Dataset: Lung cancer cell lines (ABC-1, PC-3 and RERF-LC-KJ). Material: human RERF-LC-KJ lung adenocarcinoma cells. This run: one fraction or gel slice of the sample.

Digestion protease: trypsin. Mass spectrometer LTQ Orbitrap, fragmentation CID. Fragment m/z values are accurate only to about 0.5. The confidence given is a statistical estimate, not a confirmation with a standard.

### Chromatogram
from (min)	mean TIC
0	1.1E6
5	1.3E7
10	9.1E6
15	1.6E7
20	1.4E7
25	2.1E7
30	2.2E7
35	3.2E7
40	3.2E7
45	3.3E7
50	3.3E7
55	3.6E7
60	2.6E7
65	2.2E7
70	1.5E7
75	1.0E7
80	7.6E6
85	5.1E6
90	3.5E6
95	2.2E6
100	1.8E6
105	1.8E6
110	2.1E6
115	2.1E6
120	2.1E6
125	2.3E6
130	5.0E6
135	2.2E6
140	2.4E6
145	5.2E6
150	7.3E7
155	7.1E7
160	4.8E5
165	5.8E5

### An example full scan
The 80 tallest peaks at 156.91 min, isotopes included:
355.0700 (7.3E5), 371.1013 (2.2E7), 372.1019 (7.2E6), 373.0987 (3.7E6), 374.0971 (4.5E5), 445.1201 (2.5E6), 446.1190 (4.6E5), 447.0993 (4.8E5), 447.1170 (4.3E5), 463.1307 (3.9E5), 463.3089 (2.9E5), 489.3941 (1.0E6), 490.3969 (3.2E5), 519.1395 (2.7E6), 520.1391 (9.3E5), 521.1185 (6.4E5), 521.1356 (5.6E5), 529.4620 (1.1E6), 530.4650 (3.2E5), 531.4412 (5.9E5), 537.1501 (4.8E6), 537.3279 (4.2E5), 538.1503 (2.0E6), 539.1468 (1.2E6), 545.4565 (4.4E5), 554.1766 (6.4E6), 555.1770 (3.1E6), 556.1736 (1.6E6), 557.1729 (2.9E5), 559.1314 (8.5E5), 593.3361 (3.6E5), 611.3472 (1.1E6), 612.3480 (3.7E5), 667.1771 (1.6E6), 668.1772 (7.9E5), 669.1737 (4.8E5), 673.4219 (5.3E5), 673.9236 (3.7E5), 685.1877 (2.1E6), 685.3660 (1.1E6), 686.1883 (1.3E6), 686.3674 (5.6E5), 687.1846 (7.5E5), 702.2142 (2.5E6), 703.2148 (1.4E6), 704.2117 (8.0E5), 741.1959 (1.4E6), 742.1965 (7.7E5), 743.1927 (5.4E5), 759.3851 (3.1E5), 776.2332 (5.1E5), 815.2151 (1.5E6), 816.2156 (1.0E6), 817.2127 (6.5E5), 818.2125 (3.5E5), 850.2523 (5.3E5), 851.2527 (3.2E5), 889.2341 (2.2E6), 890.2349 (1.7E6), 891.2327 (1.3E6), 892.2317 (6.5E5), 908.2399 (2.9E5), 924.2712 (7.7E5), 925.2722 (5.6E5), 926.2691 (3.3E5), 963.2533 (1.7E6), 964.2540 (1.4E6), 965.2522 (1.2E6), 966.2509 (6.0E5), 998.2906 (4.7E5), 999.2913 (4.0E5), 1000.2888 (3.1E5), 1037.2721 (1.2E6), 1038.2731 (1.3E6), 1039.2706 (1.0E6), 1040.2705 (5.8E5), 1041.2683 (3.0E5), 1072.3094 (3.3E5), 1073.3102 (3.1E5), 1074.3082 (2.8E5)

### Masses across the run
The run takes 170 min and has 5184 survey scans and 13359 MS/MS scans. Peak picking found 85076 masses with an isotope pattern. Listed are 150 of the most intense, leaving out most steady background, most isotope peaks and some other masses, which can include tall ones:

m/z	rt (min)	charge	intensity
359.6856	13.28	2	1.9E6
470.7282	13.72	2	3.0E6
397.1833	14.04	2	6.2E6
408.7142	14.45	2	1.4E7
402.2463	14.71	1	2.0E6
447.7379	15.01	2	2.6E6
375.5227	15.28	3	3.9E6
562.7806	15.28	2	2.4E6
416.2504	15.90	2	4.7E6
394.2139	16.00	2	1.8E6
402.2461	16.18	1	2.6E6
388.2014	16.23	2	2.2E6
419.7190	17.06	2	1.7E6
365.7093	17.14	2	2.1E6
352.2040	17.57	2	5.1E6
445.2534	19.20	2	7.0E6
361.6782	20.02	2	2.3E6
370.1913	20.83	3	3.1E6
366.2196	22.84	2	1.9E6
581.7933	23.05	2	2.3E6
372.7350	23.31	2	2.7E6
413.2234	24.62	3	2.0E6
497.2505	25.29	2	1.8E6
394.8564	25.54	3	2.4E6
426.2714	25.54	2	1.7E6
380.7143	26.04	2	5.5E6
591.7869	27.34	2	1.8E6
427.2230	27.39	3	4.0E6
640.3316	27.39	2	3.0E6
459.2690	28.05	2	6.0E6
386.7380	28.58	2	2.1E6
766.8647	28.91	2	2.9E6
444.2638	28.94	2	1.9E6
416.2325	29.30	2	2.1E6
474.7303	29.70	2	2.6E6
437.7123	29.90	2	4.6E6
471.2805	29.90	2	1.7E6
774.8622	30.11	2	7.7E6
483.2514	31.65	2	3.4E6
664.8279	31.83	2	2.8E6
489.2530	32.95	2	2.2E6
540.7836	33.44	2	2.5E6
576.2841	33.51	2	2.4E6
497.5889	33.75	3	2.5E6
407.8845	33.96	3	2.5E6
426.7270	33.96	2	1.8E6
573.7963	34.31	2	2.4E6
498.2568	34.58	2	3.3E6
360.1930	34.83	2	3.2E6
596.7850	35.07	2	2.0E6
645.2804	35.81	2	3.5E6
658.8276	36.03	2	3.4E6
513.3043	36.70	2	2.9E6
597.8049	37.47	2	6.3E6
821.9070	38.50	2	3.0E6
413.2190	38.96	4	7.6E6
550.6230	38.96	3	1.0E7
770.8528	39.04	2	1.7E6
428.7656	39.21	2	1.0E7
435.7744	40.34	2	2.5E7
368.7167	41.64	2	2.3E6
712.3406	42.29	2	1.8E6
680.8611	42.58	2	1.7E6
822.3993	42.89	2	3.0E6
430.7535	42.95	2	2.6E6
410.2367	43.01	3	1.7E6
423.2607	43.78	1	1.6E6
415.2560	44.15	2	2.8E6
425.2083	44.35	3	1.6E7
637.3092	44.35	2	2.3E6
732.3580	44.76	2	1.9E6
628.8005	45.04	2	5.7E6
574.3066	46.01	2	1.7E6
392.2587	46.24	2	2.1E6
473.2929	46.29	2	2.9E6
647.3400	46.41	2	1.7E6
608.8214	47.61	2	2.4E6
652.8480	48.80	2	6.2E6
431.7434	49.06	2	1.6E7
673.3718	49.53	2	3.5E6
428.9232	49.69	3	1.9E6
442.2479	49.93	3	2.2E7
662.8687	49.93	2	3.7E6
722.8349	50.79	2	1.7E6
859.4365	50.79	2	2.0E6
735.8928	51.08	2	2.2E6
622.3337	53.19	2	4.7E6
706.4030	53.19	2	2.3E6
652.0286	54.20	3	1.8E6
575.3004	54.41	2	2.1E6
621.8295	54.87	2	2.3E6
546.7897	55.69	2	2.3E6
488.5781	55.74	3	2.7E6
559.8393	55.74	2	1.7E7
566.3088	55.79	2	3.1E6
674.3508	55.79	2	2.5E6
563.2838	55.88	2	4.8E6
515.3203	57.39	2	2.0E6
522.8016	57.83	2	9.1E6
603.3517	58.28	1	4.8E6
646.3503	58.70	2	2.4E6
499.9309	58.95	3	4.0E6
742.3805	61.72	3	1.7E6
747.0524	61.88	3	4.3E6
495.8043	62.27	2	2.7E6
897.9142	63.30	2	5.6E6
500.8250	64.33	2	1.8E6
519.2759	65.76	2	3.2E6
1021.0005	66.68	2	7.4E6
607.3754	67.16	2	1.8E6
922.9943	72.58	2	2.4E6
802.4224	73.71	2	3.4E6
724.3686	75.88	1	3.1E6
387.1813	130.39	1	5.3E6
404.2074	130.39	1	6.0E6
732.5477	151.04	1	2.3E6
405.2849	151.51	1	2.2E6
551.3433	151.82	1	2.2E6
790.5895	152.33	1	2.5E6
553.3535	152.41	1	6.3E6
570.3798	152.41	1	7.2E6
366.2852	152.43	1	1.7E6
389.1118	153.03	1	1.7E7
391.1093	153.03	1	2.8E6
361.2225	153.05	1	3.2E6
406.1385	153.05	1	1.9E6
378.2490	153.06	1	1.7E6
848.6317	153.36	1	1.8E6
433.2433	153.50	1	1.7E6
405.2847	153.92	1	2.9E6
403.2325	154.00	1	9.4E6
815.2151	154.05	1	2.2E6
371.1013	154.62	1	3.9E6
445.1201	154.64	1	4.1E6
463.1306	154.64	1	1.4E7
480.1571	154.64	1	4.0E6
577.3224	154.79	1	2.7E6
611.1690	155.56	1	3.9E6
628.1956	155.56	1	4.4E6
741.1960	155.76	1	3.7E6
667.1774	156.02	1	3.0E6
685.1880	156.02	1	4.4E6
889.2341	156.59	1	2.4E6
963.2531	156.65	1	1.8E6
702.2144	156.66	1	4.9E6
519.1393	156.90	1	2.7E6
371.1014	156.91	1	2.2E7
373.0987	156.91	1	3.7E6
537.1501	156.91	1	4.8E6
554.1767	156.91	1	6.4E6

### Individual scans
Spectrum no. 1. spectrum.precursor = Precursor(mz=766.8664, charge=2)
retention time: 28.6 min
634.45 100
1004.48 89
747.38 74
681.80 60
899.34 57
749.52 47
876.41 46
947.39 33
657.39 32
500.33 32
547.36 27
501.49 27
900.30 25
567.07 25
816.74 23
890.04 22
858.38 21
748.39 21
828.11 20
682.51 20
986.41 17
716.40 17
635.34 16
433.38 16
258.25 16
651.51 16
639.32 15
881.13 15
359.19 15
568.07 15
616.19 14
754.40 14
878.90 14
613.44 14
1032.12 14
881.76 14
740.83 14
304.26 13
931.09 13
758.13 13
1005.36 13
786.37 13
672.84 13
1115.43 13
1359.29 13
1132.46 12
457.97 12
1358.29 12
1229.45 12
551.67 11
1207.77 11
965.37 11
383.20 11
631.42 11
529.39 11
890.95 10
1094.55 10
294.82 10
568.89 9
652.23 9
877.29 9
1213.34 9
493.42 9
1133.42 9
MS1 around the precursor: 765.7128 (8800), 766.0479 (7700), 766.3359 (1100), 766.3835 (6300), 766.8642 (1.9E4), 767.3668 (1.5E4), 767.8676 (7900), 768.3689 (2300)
Fragment assignments: 634.45 -> y5, 1004.48 -> y9, 747.38 -> y6, 681.80 -> y12^2+, 899.34 -> b9, 876.41 -> y7, 947.39 -> y8, 657.39 -> b7, 547.36 -> y4, 900.30 -> b9 13C, 567.07 -> y10^2+, 858.38 -> y7-18, 748.39 -> y6 13C, 986.41 -> b10, 635.34 -> y5 13C, 433.38 -> y3, 639.32 -> b7-18, 616.19 -> y5-18, 304.26 -> y2, 758.13 -> parent-18^2+, 1005.36 -> y9 13C, 786.37 -> b8, 1132.46 -> y10, 1229.45 -> b12, 383.20 -> b4-18, 631.42 -> y11^2+, 529.39 -> b5, 877.29 -> y7 13C, 1133.42 -> y10 13C
Candidate peptides: {"AVTEQGAELSNEER": "secure"}

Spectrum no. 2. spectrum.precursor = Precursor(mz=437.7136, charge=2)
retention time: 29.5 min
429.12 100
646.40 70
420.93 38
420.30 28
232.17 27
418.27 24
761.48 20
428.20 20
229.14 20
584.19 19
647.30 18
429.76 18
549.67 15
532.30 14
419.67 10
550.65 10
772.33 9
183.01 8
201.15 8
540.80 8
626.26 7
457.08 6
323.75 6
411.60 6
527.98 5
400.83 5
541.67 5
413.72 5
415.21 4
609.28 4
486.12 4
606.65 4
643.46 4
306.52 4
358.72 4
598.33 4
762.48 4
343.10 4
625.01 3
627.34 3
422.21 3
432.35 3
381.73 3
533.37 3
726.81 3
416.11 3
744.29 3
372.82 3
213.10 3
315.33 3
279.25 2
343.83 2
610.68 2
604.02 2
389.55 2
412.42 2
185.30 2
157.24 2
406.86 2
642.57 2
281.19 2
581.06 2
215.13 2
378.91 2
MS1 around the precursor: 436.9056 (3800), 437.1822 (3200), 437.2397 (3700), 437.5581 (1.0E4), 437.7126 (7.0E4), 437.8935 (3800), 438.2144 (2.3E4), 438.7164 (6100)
Fragment assignments: 429.12 -> parent-18^2+, 646.40 -> y5, 232.17 -> y2, 418.27 -> y3, 761.48 -> y6, 229.14 -> b2, 647.30 -> y5 13C, 532.30 -> y4, 201.15 -> a2, 626.26 -> b5-17, 643.46 -> b5, 762.48 -> y6 13C, 343.10 -> b3, 627.34 -> b5-17 13C, 533.37 -> y4 13C, 744.29 -> y6-17, 215.13 -> y2-17
Candidate peptides: {"LDNNWGR": "secure"}

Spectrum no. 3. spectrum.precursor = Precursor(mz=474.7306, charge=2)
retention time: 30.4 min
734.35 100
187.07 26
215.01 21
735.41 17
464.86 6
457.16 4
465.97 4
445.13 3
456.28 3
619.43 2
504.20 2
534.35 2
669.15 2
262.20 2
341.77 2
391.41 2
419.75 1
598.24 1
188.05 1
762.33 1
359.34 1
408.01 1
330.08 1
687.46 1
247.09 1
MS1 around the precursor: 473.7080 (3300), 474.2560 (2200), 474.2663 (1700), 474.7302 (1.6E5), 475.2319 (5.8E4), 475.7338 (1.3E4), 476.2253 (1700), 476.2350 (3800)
Fragment assignments: 734.35 -> y6, 187.07 -> a2, 215.01 -> b2, 735.41 -> y6 13C, 445.13 -> b4, 619.43 -> y5, 504.20 -> y4, 669.15 -> b6-18, 262.20 -> y2
Candidate peptides: {"TIDDLEDK": "secure"}

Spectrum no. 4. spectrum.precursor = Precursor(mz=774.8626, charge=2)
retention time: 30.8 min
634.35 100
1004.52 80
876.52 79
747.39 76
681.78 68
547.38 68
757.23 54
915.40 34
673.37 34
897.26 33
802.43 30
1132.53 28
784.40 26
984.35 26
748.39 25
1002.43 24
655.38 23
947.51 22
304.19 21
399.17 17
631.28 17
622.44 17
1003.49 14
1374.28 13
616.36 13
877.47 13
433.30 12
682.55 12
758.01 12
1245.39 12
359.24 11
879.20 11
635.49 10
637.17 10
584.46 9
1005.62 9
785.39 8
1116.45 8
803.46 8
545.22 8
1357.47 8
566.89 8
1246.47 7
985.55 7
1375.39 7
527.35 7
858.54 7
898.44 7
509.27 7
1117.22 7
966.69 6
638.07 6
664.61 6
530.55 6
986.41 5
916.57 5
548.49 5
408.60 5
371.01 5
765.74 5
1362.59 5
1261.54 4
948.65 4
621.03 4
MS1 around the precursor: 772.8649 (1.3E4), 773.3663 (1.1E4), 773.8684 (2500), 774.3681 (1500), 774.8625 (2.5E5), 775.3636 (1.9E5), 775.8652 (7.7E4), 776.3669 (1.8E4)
Fragment assignments: 634.35 -> y5, 1004.52 -> y9, 876.52 -> y7, 747.39 -> y6, 681.78 -> y12^2+, 547.38 -> y4, 915.40 -> b9, 673.37 -> b7, 802.43 -> b8, 1132.53 -> y10, 784.40 -> b8-18, 748.39 -> y6 13C, 1002.43 -> b10, 655.38 -> b7-18, 947.51 -> y8, 304.19 -> y2, 399.17 -> b4-18, 631.28 -> y11^2+, 622.44 -> y11-18^2+, 1003.49 -> b10 13C, 616.36 -> y5-18, 877.47 -> y7 13C, 433.30 -> y3, 635.49 -> y5 13C, 584.46 -> b6-18, 1005.62 -> y9 13C, 1116.45 -> b11, 803.46 -> b8 13C, 545.22 -> b5, 566.89 -> y10^2+, 527.35 -> b5-18, 858.54 -> y7-18, 916.57 -> b9 13C, 548.49 -> y4 13C, 1362.59 -> y12, 1261.54 -> y11, 948.65 -> y8 13C
Candidate peptides: {"SVTEQGAELSNEER": "secure"}

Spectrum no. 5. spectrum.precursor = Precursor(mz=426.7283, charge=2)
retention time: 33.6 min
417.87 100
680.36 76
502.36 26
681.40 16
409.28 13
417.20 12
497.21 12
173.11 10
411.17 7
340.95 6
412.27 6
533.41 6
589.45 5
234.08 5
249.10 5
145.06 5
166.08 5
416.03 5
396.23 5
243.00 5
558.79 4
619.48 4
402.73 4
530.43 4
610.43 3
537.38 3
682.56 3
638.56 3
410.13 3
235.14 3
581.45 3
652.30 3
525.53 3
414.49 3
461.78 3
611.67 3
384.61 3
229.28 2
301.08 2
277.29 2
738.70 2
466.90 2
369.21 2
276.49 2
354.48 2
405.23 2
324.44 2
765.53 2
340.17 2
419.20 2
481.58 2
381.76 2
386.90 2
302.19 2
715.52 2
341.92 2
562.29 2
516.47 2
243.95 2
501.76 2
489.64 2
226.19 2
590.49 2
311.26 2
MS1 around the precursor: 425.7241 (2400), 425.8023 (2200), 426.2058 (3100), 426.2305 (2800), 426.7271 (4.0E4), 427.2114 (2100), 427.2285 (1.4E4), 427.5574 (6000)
Fragment assignments: 417.87 -> parent-18^2+, 680.36 -> y6, 681.40 -> y6 13C, 417.20 -> b4-18, 173.11 -> b2, 533.41 -> y5, 234.08 -> y2, 145.06 -> a2
Candidate peptides: {"ATFDAISK": "probable"}

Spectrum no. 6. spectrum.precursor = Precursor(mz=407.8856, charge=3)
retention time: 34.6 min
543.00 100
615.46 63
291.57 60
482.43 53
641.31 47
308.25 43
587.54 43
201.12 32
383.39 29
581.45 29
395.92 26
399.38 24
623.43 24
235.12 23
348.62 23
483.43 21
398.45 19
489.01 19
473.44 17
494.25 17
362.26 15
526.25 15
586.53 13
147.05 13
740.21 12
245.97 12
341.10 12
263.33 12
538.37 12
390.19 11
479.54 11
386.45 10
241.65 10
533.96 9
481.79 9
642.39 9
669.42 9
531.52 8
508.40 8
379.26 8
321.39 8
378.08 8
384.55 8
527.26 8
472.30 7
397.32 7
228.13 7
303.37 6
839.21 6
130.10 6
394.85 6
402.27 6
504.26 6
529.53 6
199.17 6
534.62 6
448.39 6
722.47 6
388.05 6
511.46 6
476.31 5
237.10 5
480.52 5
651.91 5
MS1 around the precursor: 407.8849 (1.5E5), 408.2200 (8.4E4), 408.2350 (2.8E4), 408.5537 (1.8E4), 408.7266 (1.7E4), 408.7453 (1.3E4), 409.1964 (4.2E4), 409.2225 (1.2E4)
Fragment assignments: 543.00 -> y10^2+, 291.57 -> y5^2+, 482.43 -> y4, 641.31 -> b6, 383.39 -> y3, 581.45 -> y5, 235.12 -> b2, 348.62 -> y6^2+, 483.43 -> y4 13C, 489.01 -> b9^2+, 494.25 -> y9^2+, 526.25 -> b5, 147.05 -> y1, 740.21 -> b7, 245.97 -> y2, 538.37 -> b10^2+, 241.65 -> y4^2+, 642.39 -> b6 13C, 379.26 -> b4, 321.39 -> b6^2+, 384.55 -> y3 13C, 228.13 -> y2-18, 130.10 -> y1-17
Candidate peptides: {"HPGSFDVVHVK": "secure"}

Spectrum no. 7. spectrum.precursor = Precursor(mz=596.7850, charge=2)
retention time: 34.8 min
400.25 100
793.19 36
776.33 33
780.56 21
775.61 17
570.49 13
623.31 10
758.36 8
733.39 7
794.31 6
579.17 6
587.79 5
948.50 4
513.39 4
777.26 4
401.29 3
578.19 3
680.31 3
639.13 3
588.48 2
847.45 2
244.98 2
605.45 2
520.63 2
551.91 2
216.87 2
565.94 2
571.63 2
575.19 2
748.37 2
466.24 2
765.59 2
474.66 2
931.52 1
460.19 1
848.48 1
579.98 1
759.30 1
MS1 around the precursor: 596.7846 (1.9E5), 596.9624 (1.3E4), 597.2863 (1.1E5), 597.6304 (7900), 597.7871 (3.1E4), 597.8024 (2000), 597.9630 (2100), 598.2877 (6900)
Fragment assignments: 400.25 -> y3, 793.19 -> b7, 776.33 -> b7-17, 570.49 -> y5, 623.31 -> b5, 733.39 -> y6, 794.31 -> b7 13C, 587.79 -> parent-18^2+, 948.50 -> y8, 513.39 -> y4, 777.26 -> b7-17 13C, 401.29 -> y3 13C, 680.31 -> b6, 847.45 -> y7, 244.98 -> b2, 571.63 -> y5 13C, 848.48 -> y7 13C
Candidate peptides: {"DETNYGIPQR": "secure"}

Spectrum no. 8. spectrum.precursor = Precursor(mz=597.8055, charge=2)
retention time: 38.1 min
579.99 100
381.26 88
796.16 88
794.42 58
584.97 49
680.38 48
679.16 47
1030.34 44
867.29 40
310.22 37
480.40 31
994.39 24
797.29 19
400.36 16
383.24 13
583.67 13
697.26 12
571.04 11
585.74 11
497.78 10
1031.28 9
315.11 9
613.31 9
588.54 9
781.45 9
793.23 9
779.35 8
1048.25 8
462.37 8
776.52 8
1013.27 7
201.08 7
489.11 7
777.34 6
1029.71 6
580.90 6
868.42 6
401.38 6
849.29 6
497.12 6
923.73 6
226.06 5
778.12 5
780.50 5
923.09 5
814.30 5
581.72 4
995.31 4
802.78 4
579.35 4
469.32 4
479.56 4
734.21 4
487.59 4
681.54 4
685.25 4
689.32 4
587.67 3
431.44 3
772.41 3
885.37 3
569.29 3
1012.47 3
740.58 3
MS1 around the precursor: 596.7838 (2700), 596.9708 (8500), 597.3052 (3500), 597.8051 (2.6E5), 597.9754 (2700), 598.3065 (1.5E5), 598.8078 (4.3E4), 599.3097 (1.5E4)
Fragment assignments: 381.26 -> y3, 794.42 -> y7, 680.38 -> y6, 310.22 -> y2, 480.40 -> y4, 994.39 -> y9, 383.24 -> b4-18, 697.26 -> b7-18, 497.78 -> y9^2+, 776.52 -> y7-18, 201.08 -> b2, 497.12 -> b5-18, 814.30 -> b8, 995.31 -> y9 13C, 681.54 -> y6 13C, 885.37 -> b9
Candidate peptides: {"EAAENSLVAYK": "secure"}

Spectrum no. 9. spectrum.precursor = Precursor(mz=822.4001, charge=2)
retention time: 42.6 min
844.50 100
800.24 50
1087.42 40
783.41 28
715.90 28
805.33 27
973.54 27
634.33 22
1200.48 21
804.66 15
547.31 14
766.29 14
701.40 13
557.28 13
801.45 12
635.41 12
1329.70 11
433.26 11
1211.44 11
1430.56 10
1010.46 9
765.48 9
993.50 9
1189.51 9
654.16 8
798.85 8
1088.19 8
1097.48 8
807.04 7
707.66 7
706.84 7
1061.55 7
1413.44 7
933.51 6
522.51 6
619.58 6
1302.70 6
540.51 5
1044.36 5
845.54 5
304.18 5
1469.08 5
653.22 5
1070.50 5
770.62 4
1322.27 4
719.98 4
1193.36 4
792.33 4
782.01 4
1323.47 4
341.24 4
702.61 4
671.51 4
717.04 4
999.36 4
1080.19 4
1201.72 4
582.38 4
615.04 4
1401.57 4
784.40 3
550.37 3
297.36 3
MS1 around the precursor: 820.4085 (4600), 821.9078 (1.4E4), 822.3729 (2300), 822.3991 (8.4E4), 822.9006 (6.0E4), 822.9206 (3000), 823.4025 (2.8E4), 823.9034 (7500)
Fragment assignments: 844.50 -> y7, 800.24 -> b7, 1087.42 -> y9, 783.41 -> b7-17, 715.90 -> y12^2+, 973.54 -> y8, 634.33 -> y5, 1200.48 -> y10, 547.31 -> y4, 557.28 -> b5, 635.41 -> y5 13C, 1329.70 -> y11, 433.26 -> y3, 1211.44 -> b11, 1430.56 -> y12, 1010.46 -> b9, 765.48 -> y13^2+, 993.50 -> b9-17, 654.16 -> b6-17, 1097.48 -> b10, 845.54 -> y7 13C, 304.18 -> y2, 653.22 -> b6-18, 1070.50 -> y9-17, 671.51 -> b6, 784.40 -> b7-17 13C
Candidate peptides: {"NVTELNEPLSNEER": "secure"}

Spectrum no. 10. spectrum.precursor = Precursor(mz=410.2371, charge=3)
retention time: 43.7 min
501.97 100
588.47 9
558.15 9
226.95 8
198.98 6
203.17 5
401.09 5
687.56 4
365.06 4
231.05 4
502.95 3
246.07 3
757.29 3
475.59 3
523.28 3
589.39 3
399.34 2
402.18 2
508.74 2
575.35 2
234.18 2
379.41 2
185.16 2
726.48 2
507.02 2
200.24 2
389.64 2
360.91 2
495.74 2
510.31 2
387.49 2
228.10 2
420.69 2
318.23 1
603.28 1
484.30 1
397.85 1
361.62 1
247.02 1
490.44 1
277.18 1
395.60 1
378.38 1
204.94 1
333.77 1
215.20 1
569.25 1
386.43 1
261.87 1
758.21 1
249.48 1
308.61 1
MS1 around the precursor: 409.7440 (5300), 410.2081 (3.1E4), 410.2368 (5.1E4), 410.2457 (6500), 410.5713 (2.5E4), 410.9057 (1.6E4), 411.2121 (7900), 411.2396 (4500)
Fragment assignments: 501.97 -> y8^2+, 558.15 -> y9^2+, 226.95 -> b2, 198.98 -> a2, 246.07 -> y2
Candidate peptides: {"IIYIVHDEVK": "secure"}

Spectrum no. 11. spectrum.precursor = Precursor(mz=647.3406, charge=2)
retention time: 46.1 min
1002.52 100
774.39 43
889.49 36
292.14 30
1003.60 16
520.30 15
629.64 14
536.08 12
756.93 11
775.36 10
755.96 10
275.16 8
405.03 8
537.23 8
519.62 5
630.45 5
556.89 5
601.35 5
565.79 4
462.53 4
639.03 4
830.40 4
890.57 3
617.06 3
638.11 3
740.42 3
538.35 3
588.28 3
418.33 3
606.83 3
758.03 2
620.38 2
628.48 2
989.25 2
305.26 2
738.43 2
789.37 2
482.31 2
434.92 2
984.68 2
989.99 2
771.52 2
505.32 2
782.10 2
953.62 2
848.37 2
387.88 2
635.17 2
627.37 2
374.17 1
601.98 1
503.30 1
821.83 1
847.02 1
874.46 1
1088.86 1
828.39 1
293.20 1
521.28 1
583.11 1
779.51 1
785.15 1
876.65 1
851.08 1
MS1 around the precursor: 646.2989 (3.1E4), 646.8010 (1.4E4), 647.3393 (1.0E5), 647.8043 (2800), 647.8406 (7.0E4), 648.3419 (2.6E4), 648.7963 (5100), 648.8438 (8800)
Fragment assignments: 1002.52 -> y10, 774.39 -> y8, 889.49 -> y9, 292.14 -> b2, 1003.60 -> y10 13C, 520.30 -> b4, 775.36 -> y8 13C, 275.16 -> b2-17, 405.03 -> b3, 565.79 -> y11^2+, 890.57 -> y9 13C, 418.33 -> y4, 305.26 -> y3, 521.28 -> b4 13C
Candidate peptides: {"YQLDPTASISAK": "secure"}

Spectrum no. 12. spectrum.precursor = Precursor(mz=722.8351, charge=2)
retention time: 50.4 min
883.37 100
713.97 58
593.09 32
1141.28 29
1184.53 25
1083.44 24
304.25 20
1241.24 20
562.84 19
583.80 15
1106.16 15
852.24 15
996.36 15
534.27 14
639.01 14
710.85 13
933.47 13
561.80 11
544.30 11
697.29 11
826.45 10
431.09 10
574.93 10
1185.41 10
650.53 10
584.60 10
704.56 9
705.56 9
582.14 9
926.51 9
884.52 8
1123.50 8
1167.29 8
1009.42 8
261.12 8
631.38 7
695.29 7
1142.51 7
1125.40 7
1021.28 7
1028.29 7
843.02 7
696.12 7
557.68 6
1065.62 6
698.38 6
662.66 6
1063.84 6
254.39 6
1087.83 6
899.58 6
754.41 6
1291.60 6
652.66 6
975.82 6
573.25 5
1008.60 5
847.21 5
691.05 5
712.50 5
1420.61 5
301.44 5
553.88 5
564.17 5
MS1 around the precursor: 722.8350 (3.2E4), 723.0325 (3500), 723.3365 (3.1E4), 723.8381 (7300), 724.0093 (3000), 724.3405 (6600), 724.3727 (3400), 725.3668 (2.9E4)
Fragment assignments: 883.37 -> y7, 713.97 -> parent-18^2+, 593.09 -> y10^2+, 1141.28 -> b10, 1184.53 -> y10, 1083.44 -> y9, 304.25 -> y2, 583.80 -> y10-18^2+, 996.36 -> y8, 534.27 -> a5, 544.30 -> b5-18, 697.29 -> y5, 826.45 -> y6, 431.09 -> b4-18, 1185.41 -> y10 13C, 582.14 -> y4, 884.52 -> y7 13C, 1123.50 -> b10-18, 261.12 -> b2, 1065.62 -> y9-18, 698.38 -> y5 13C, 1008.60 -> b9-18, 564.17 -> y4-18
Candidate peptides: {"IFTSIGEDYDER": "secure"}

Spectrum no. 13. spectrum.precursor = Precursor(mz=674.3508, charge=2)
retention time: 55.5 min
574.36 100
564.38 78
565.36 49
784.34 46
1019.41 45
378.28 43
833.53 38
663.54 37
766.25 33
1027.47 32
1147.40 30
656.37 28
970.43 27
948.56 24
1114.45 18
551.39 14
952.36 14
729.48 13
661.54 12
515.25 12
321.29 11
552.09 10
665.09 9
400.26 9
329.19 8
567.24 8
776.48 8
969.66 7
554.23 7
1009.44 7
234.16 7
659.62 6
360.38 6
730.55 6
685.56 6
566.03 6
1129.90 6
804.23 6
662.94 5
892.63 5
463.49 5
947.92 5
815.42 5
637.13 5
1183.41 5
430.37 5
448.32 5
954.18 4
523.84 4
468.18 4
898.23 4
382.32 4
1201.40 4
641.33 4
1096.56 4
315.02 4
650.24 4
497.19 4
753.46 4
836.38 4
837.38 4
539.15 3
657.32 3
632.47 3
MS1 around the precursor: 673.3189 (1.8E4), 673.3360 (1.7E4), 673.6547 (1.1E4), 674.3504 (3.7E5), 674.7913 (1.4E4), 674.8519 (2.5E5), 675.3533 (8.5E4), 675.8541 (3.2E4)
Fragment assignments: 574.36 -> y11^2+, 564.38 -> y5, 784.34 -> b8, 1019.41 -> y10, 378.28 -> y4, 833.53 -> y8, 663.54 -> y6, 1027.47 -> b10, 1147.40 -> y11, 970.43 -> b9, 948.56 -> y9, 1114.45 -> b11, 952.36 -> b9-18, 515.25 -> b5, 321.29 -> y3, 665.09 -> parent-18^2+, 400.26 -> b4, 329.19 -> b3, 776.48 -> y7, 554.23 -> b6-18, 1009.44 -> b10-18, 234.16 -> y2, 815.42 -> y8-18, 382.32 -> b4-18, 1201.40 -> b12, 1096.56 -> b11-18, 497.19 -> b5-18
Candidate peptides: {"SIQADGLVWGSSK": "secure"}

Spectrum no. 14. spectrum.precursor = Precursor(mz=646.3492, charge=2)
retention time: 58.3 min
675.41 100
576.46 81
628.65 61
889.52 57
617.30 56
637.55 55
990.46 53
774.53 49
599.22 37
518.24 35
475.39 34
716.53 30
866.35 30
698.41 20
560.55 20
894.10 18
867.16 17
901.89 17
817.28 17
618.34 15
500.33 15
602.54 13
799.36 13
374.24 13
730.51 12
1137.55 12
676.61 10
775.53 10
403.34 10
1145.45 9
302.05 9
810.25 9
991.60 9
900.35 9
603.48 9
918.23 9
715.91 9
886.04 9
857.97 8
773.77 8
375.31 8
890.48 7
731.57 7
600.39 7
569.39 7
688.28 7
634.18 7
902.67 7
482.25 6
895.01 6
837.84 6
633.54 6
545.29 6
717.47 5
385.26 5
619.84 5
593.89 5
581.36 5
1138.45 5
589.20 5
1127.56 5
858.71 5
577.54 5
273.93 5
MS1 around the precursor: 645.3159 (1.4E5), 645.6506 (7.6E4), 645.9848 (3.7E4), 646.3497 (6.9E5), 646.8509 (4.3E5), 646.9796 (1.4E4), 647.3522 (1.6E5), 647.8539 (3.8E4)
Fragment assignments: 675.41 -> y6, 576.46 -> y5, 889.52 -> y8, 617.30 -> b6, 637.55 -> parent-18^2+, 990.46 -> y9, 774.53 -> y7, 599.22 -> b6-18, 518.24 -> b5, 475.39 -> y4, 698.41 -> b7-18, 560.55 -> y10-18^2+, 817.28 -> b8, 618.34 -> b6 13C, 500.33 -> b5-18, 799.36 -> b8-18, 374.24 -> y3, 1137.55 -> y10, 775.53 -> y7 13C, 403.34 -> b4, 1145.45 -> b11, 302.05 -> b3, 991.60 -> y9 13C, 600.39 -> b6-18 13C, 569.39 -> y10^2+, 385.26 -> b4-18, 1138.45 -> y10 13C, 1127.56 -> b11-18, 577.54 -> y5 13C
Candidate peptides: {"GPFTDVVTTNLK": "secure"}

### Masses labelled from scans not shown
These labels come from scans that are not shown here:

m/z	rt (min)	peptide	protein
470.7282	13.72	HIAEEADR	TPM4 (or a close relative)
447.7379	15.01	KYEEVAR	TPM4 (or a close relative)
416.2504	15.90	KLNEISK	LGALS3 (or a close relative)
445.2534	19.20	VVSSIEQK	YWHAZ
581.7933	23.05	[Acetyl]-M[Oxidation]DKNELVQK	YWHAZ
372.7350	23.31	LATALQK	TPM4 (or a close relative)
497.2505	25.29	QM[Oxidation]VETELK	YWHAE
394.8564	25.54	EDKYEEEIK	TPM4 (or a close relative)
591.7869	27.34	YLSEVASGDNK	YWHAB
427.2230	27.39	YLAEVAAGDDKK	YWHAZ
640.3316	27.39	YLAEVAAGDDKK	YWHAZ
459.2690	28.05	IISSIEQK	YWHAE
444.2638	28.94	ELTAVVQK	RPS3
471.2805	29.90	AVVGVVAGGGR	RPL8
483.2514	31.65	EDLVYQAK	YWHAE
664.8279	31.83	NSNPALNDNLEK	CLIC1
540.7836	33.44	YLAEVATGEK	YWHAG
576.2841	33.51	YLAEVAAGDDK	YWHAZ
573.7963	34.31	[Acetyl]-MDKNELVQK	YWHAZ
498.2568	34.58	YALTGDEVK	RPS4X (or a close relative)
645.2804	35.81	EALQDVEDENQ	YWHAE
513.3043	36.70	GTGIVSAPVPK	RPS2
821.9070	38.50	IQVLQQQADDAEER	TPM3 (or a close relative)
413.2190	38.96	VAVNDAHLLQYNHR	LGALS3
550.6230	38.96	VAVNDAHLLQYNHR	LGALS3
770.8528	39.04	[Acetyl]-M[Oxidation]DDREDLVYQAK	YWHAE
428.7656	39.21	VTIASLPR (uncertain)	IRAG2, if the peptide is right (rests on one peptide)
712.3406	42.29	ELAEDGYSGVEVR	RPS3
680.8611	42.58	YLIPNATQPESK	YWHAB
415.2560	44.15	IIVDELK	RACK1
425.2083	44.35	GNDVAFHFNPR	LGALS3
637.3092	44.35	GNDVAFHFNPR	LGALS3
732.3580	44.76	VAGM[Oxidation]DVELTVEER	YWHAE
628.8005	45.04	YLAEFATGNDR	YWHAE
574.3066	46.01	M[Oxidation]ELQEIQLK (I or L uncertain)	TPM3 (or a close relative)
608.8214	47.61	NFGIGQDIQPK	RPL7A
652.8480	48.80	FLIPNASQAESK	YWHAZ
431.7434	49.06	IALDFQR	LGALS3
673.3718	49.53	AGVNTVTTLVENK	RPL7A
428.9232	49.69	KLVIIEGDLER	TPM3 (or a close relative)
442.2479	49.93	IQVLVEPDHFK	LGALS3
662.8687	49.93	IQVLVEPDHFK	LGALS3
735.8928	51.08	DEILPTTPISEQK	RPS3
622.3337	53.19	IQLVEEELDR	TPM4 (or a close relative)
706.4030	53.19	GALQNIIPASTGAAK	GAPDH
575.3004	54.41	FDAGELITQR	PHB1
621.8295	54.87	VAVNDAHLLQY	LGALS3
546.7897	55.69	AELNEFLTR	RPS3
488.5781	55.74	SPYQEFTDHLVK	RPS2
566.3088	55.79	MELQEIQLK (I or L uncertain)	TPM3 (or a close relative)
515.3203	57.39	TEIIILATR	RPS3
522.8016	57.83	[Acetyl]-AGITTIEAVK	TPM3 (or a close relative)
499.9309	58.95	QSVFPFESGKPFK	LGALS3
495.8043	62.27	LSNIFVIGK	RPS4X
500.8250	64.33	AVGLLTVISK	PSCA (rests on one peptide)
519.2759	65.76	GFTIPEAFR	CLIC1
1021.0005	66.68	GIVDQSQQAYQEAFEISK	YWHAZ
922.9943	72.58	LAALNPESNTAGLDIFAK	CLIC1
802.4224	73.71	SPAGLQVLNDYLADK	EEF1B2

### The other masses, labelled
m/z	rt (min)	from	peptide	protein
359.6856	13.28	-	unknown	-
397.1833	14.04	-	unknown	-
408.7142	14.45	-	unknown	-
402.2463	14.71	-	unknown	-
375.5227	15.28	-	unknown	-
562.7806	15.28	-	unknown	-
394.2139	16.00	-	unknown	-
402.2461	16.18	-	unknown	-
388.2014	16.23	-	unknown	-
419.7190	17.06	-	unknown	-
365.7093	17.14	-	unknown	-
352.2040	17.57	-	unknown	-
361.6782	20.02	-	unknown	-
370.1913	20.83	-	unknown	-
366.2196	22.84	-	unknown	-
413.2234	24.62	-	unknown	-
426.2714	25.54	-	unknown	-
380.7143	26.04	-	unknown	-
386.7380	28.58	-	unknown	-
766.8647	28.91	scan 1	AVTEQGAELSNEER	YWHAQ
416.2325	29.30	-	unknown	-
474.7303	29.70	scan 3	TIDDLEDK	TPM3
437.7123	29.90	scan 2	LDNNWGR	LGALS3
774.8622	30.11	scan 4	SVTEQGAELSNEER	YWHAZ
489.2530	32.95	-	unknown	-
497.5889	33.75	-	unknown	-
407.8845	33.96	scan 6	HPGSFDVVHVK	RPS4X (or a close relative)
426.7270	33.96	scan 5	ATFDAISK	RPS2
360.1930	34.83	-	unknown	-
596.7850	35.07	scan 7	DETNYGIPQR	RACK1
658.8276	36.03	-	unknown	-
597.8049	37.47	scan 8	EAAENSLVAYK	YWHAE
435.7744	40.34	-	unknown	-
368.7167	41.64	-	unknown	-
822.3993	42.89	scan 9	NVTELNEPLSNEER	YWHAG
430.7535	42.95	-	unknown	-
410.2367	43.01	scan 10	IIYIVHDEVK	PSMA3
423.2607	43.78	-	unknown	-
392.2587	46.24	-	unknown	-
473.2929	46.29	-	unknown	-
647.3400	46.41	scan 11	YQLDPTASISAK	VDAC2
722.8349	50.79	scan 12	IFTSIGEDYDER	PHB1
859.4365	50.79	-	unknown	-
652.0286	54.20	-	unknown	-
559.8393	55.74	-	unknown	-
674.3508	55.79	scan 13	SIQADGLVWGSSK	EEF1B2
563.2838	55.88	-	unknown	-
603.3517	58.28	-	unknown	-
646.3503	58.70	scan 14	GPFTDVVTTNLK	VAPA (or a close relative)
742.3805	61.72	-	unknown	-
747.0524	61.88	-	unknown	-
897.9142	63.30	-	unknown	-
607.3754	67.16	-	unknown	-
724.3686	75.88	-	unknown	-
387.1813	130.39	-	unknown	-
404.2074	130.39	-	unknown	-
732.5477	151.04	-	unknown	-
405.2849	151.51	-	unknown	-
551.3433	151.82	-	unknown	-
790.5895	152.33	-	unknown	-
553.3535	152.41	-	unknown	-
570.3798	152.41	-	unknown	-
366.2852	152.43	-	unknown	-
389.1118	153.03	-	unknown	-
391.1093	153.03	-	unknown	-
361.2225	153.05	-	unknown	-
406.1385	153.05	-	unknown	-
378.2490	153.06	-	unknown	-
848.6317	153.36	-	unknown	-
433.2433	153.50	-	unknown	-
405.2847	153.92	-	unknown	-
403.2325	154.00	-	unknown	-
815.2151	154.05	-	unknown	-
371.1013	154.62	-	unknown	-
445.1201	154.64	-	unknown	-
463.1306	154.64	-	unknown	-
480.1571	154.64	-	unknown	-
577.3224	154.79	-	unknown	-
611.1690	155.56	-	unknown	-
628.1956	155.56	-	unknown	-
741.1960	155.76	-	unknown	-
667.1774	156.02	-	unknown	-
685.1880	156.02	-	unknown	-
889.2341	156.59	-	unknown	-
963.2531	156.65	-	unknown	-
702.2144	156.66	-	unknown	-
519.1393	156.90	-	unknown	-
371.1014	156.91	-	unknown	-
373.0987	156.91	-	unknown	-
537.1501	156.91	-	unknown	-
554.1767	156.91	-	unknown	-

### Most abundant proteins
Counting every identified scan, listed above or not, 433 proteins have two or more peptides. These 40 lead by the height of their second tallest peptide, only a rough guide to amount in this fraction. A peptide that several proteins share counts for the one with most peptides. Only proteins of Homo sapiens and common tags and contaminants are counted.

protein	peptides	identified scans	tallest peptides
Galectin-3 (LGALS3, P17931)	26	219	2.2E7 1.6E7 1.6E7
14-3-3 protein zeta/delta (YWHAZ, P63104)	25	118	2.3E7 7.7E6 7.4E6
14-3-3 protein epsilon (YWHAE, P62258)	19	98	6.3E6 6.0E6 5.7E6
Isoform 2 of Tropomyosin alpha-3 chain (TPM3, P06753-2)	9	29	9.1E6 3.1E6 3.0E6
Trypsin (P00761, Sus scrofa), a common contaminant	11	38	1.3E7 3.0E6 1.1E6
Tropomyosin alpha-4 chain (TPM4, P67936)	15	25	4.7E6 3.0E6 2.7E6
Chloride intracellular channel protein 1 (CLIC1, O00299)	14	39	3.2E6 2.8E6 2.4E6
Small ribosomal subunit protein eS4, X isoform (RPS4X, P62701)	11	37	3.3E6 2.7E6 2.5E6
Small ribosomal subunit protein uS5 (RPS2, P15880)	9	28	2.9E6 2.7E6 1.8E6
Elongation factor 1-beta (EEF1B2, P24534)	4	24	3.4E6 2.5E6 1.5E6
14-3-3 protein gamma (YWHAG, P61981)	9	22	3.0E6 2.5E6 1.4E6
Large ribosomal subunit protein eL8 (RPL7A, P62424)	8	16	3.5E6 2.4E6 1.0E6
Small ribosomal subunit protein uS3 (RPS3, P23396)	22	46	2.3E6 2.2E6 2.0E6
14-3-3 protein theta (YWHAQ, P27348)	9	24	2.9E6 2.1E6 1.6E6
Small ribosomal subunit protein RACK1 (RACK1, P63244)	22	33	2.8E6 2.0E6 1.5E6
14-3-3 protein beta/alpha (YWHAB, P31946)	10	25	6.4E6 2.0E6 1.8E6
Prohibitin 1 (PHB1, P35232)	16	27	2.1E6 1.7E6 1.4E6
Phosphoglycerate mutase 1 (PGAM1, P18669)	16	32	1.6E6 1.6E6 1.1E6
NAD(P)H dehydrogenase [quinone] 1 (NQO1, P15559)	15	33	2.0E6 1.5E6 1.5E6
Proteasome subunit alpha type-3 (PSMA3, P25788)	12	21	1.7E6 1.5E6 1.3E6
Proteasome subunit alpha type-1 (PSMA1, P25786)	12	27	2.4E6 1.4E6 1.1E6
ADP/ATP translocase 2 (SLC25A5, P05141)	13	19	1.3E6 1.3E6 1.3E6
Large ribosomal subunit protein uL2 (RPL8, P62917)	7	11	1.7E6 1.3E6 7.0E5
Acidic leucine-rich nuclear phosphoprotein 32 family member A (ANP32A, P39687)	7	10	1.7E6 1.3E6 1.1E6
Glyceraldehyde-3-phosphate dehydrogenase (GAPDH, P04406)	19	48	2.3E6 1.2E6 1.2E6
Proteasome subunit alpha type-4 (PSMA4, P25789)	12	18	1.5E6 1.2E6 1.0E6
Glutathione S-transferase omega-1 (GSTO1, P78417)	11	18	1.3E6 1.2E6 1.1E6
Non-selective voltage-gated ion channel VDAC2 (VDAC2, P45880)	11	17	1.7E6 1.2E6 1.0E6
Vesicle-associated membrane protein-associated protein A (VAPA, Q9P0L0)	13	24	2.4E6 1.1E6 9.3E5
Endoplasmic reticulum resident protein 29 (ERP29, P30040)	10	22	3.1E6 1.1E6 8.9E5
Peptidyl-prolyl cis-trans isomerase FKBP3 (FKBP3, Q00688)	10	17	1.2E6 1.1E6 1.0E6
Peroxiredoxin-1 (PRDX1, Q06830)	7	8	1.1E6 9.9E5 5.0E5
Tricarboxylate transport protein, mitochondrial (SLC25A1, P53007)	10	14	9.9E5 9.3E5 7.3E5
Complement component 1 Q subcomponent-binding protein, mitochondrial (C1QBP, Q07021)	7	19	1.4E6 9.1E5 7.5E5
Clathrin light chain A (CLTA, P09496)	5	8	9.2E5 9.0E5 5.2E5
Ras-related protein Rab-1A (RAB1A, P62820)	12	19	1.4E6 8.9E5 2.6E5
Eukaryotic translation initiation factor 4H (EIF4H, Q15056)	6	8	1.4E6 8.7E5 7.2E5
14-3-3 protein sigma (SFN, P31947)	11	22	1.3E6 8.2E5 2.8E5
Small ribosomal subunit protein eS8 (RPS8, P62241)	5	8	1.0E6 8.1E5 4.6E5
Alpha-enolase (ENO1, P06733)	13	23	9.1E5 8.0E5 4.7E5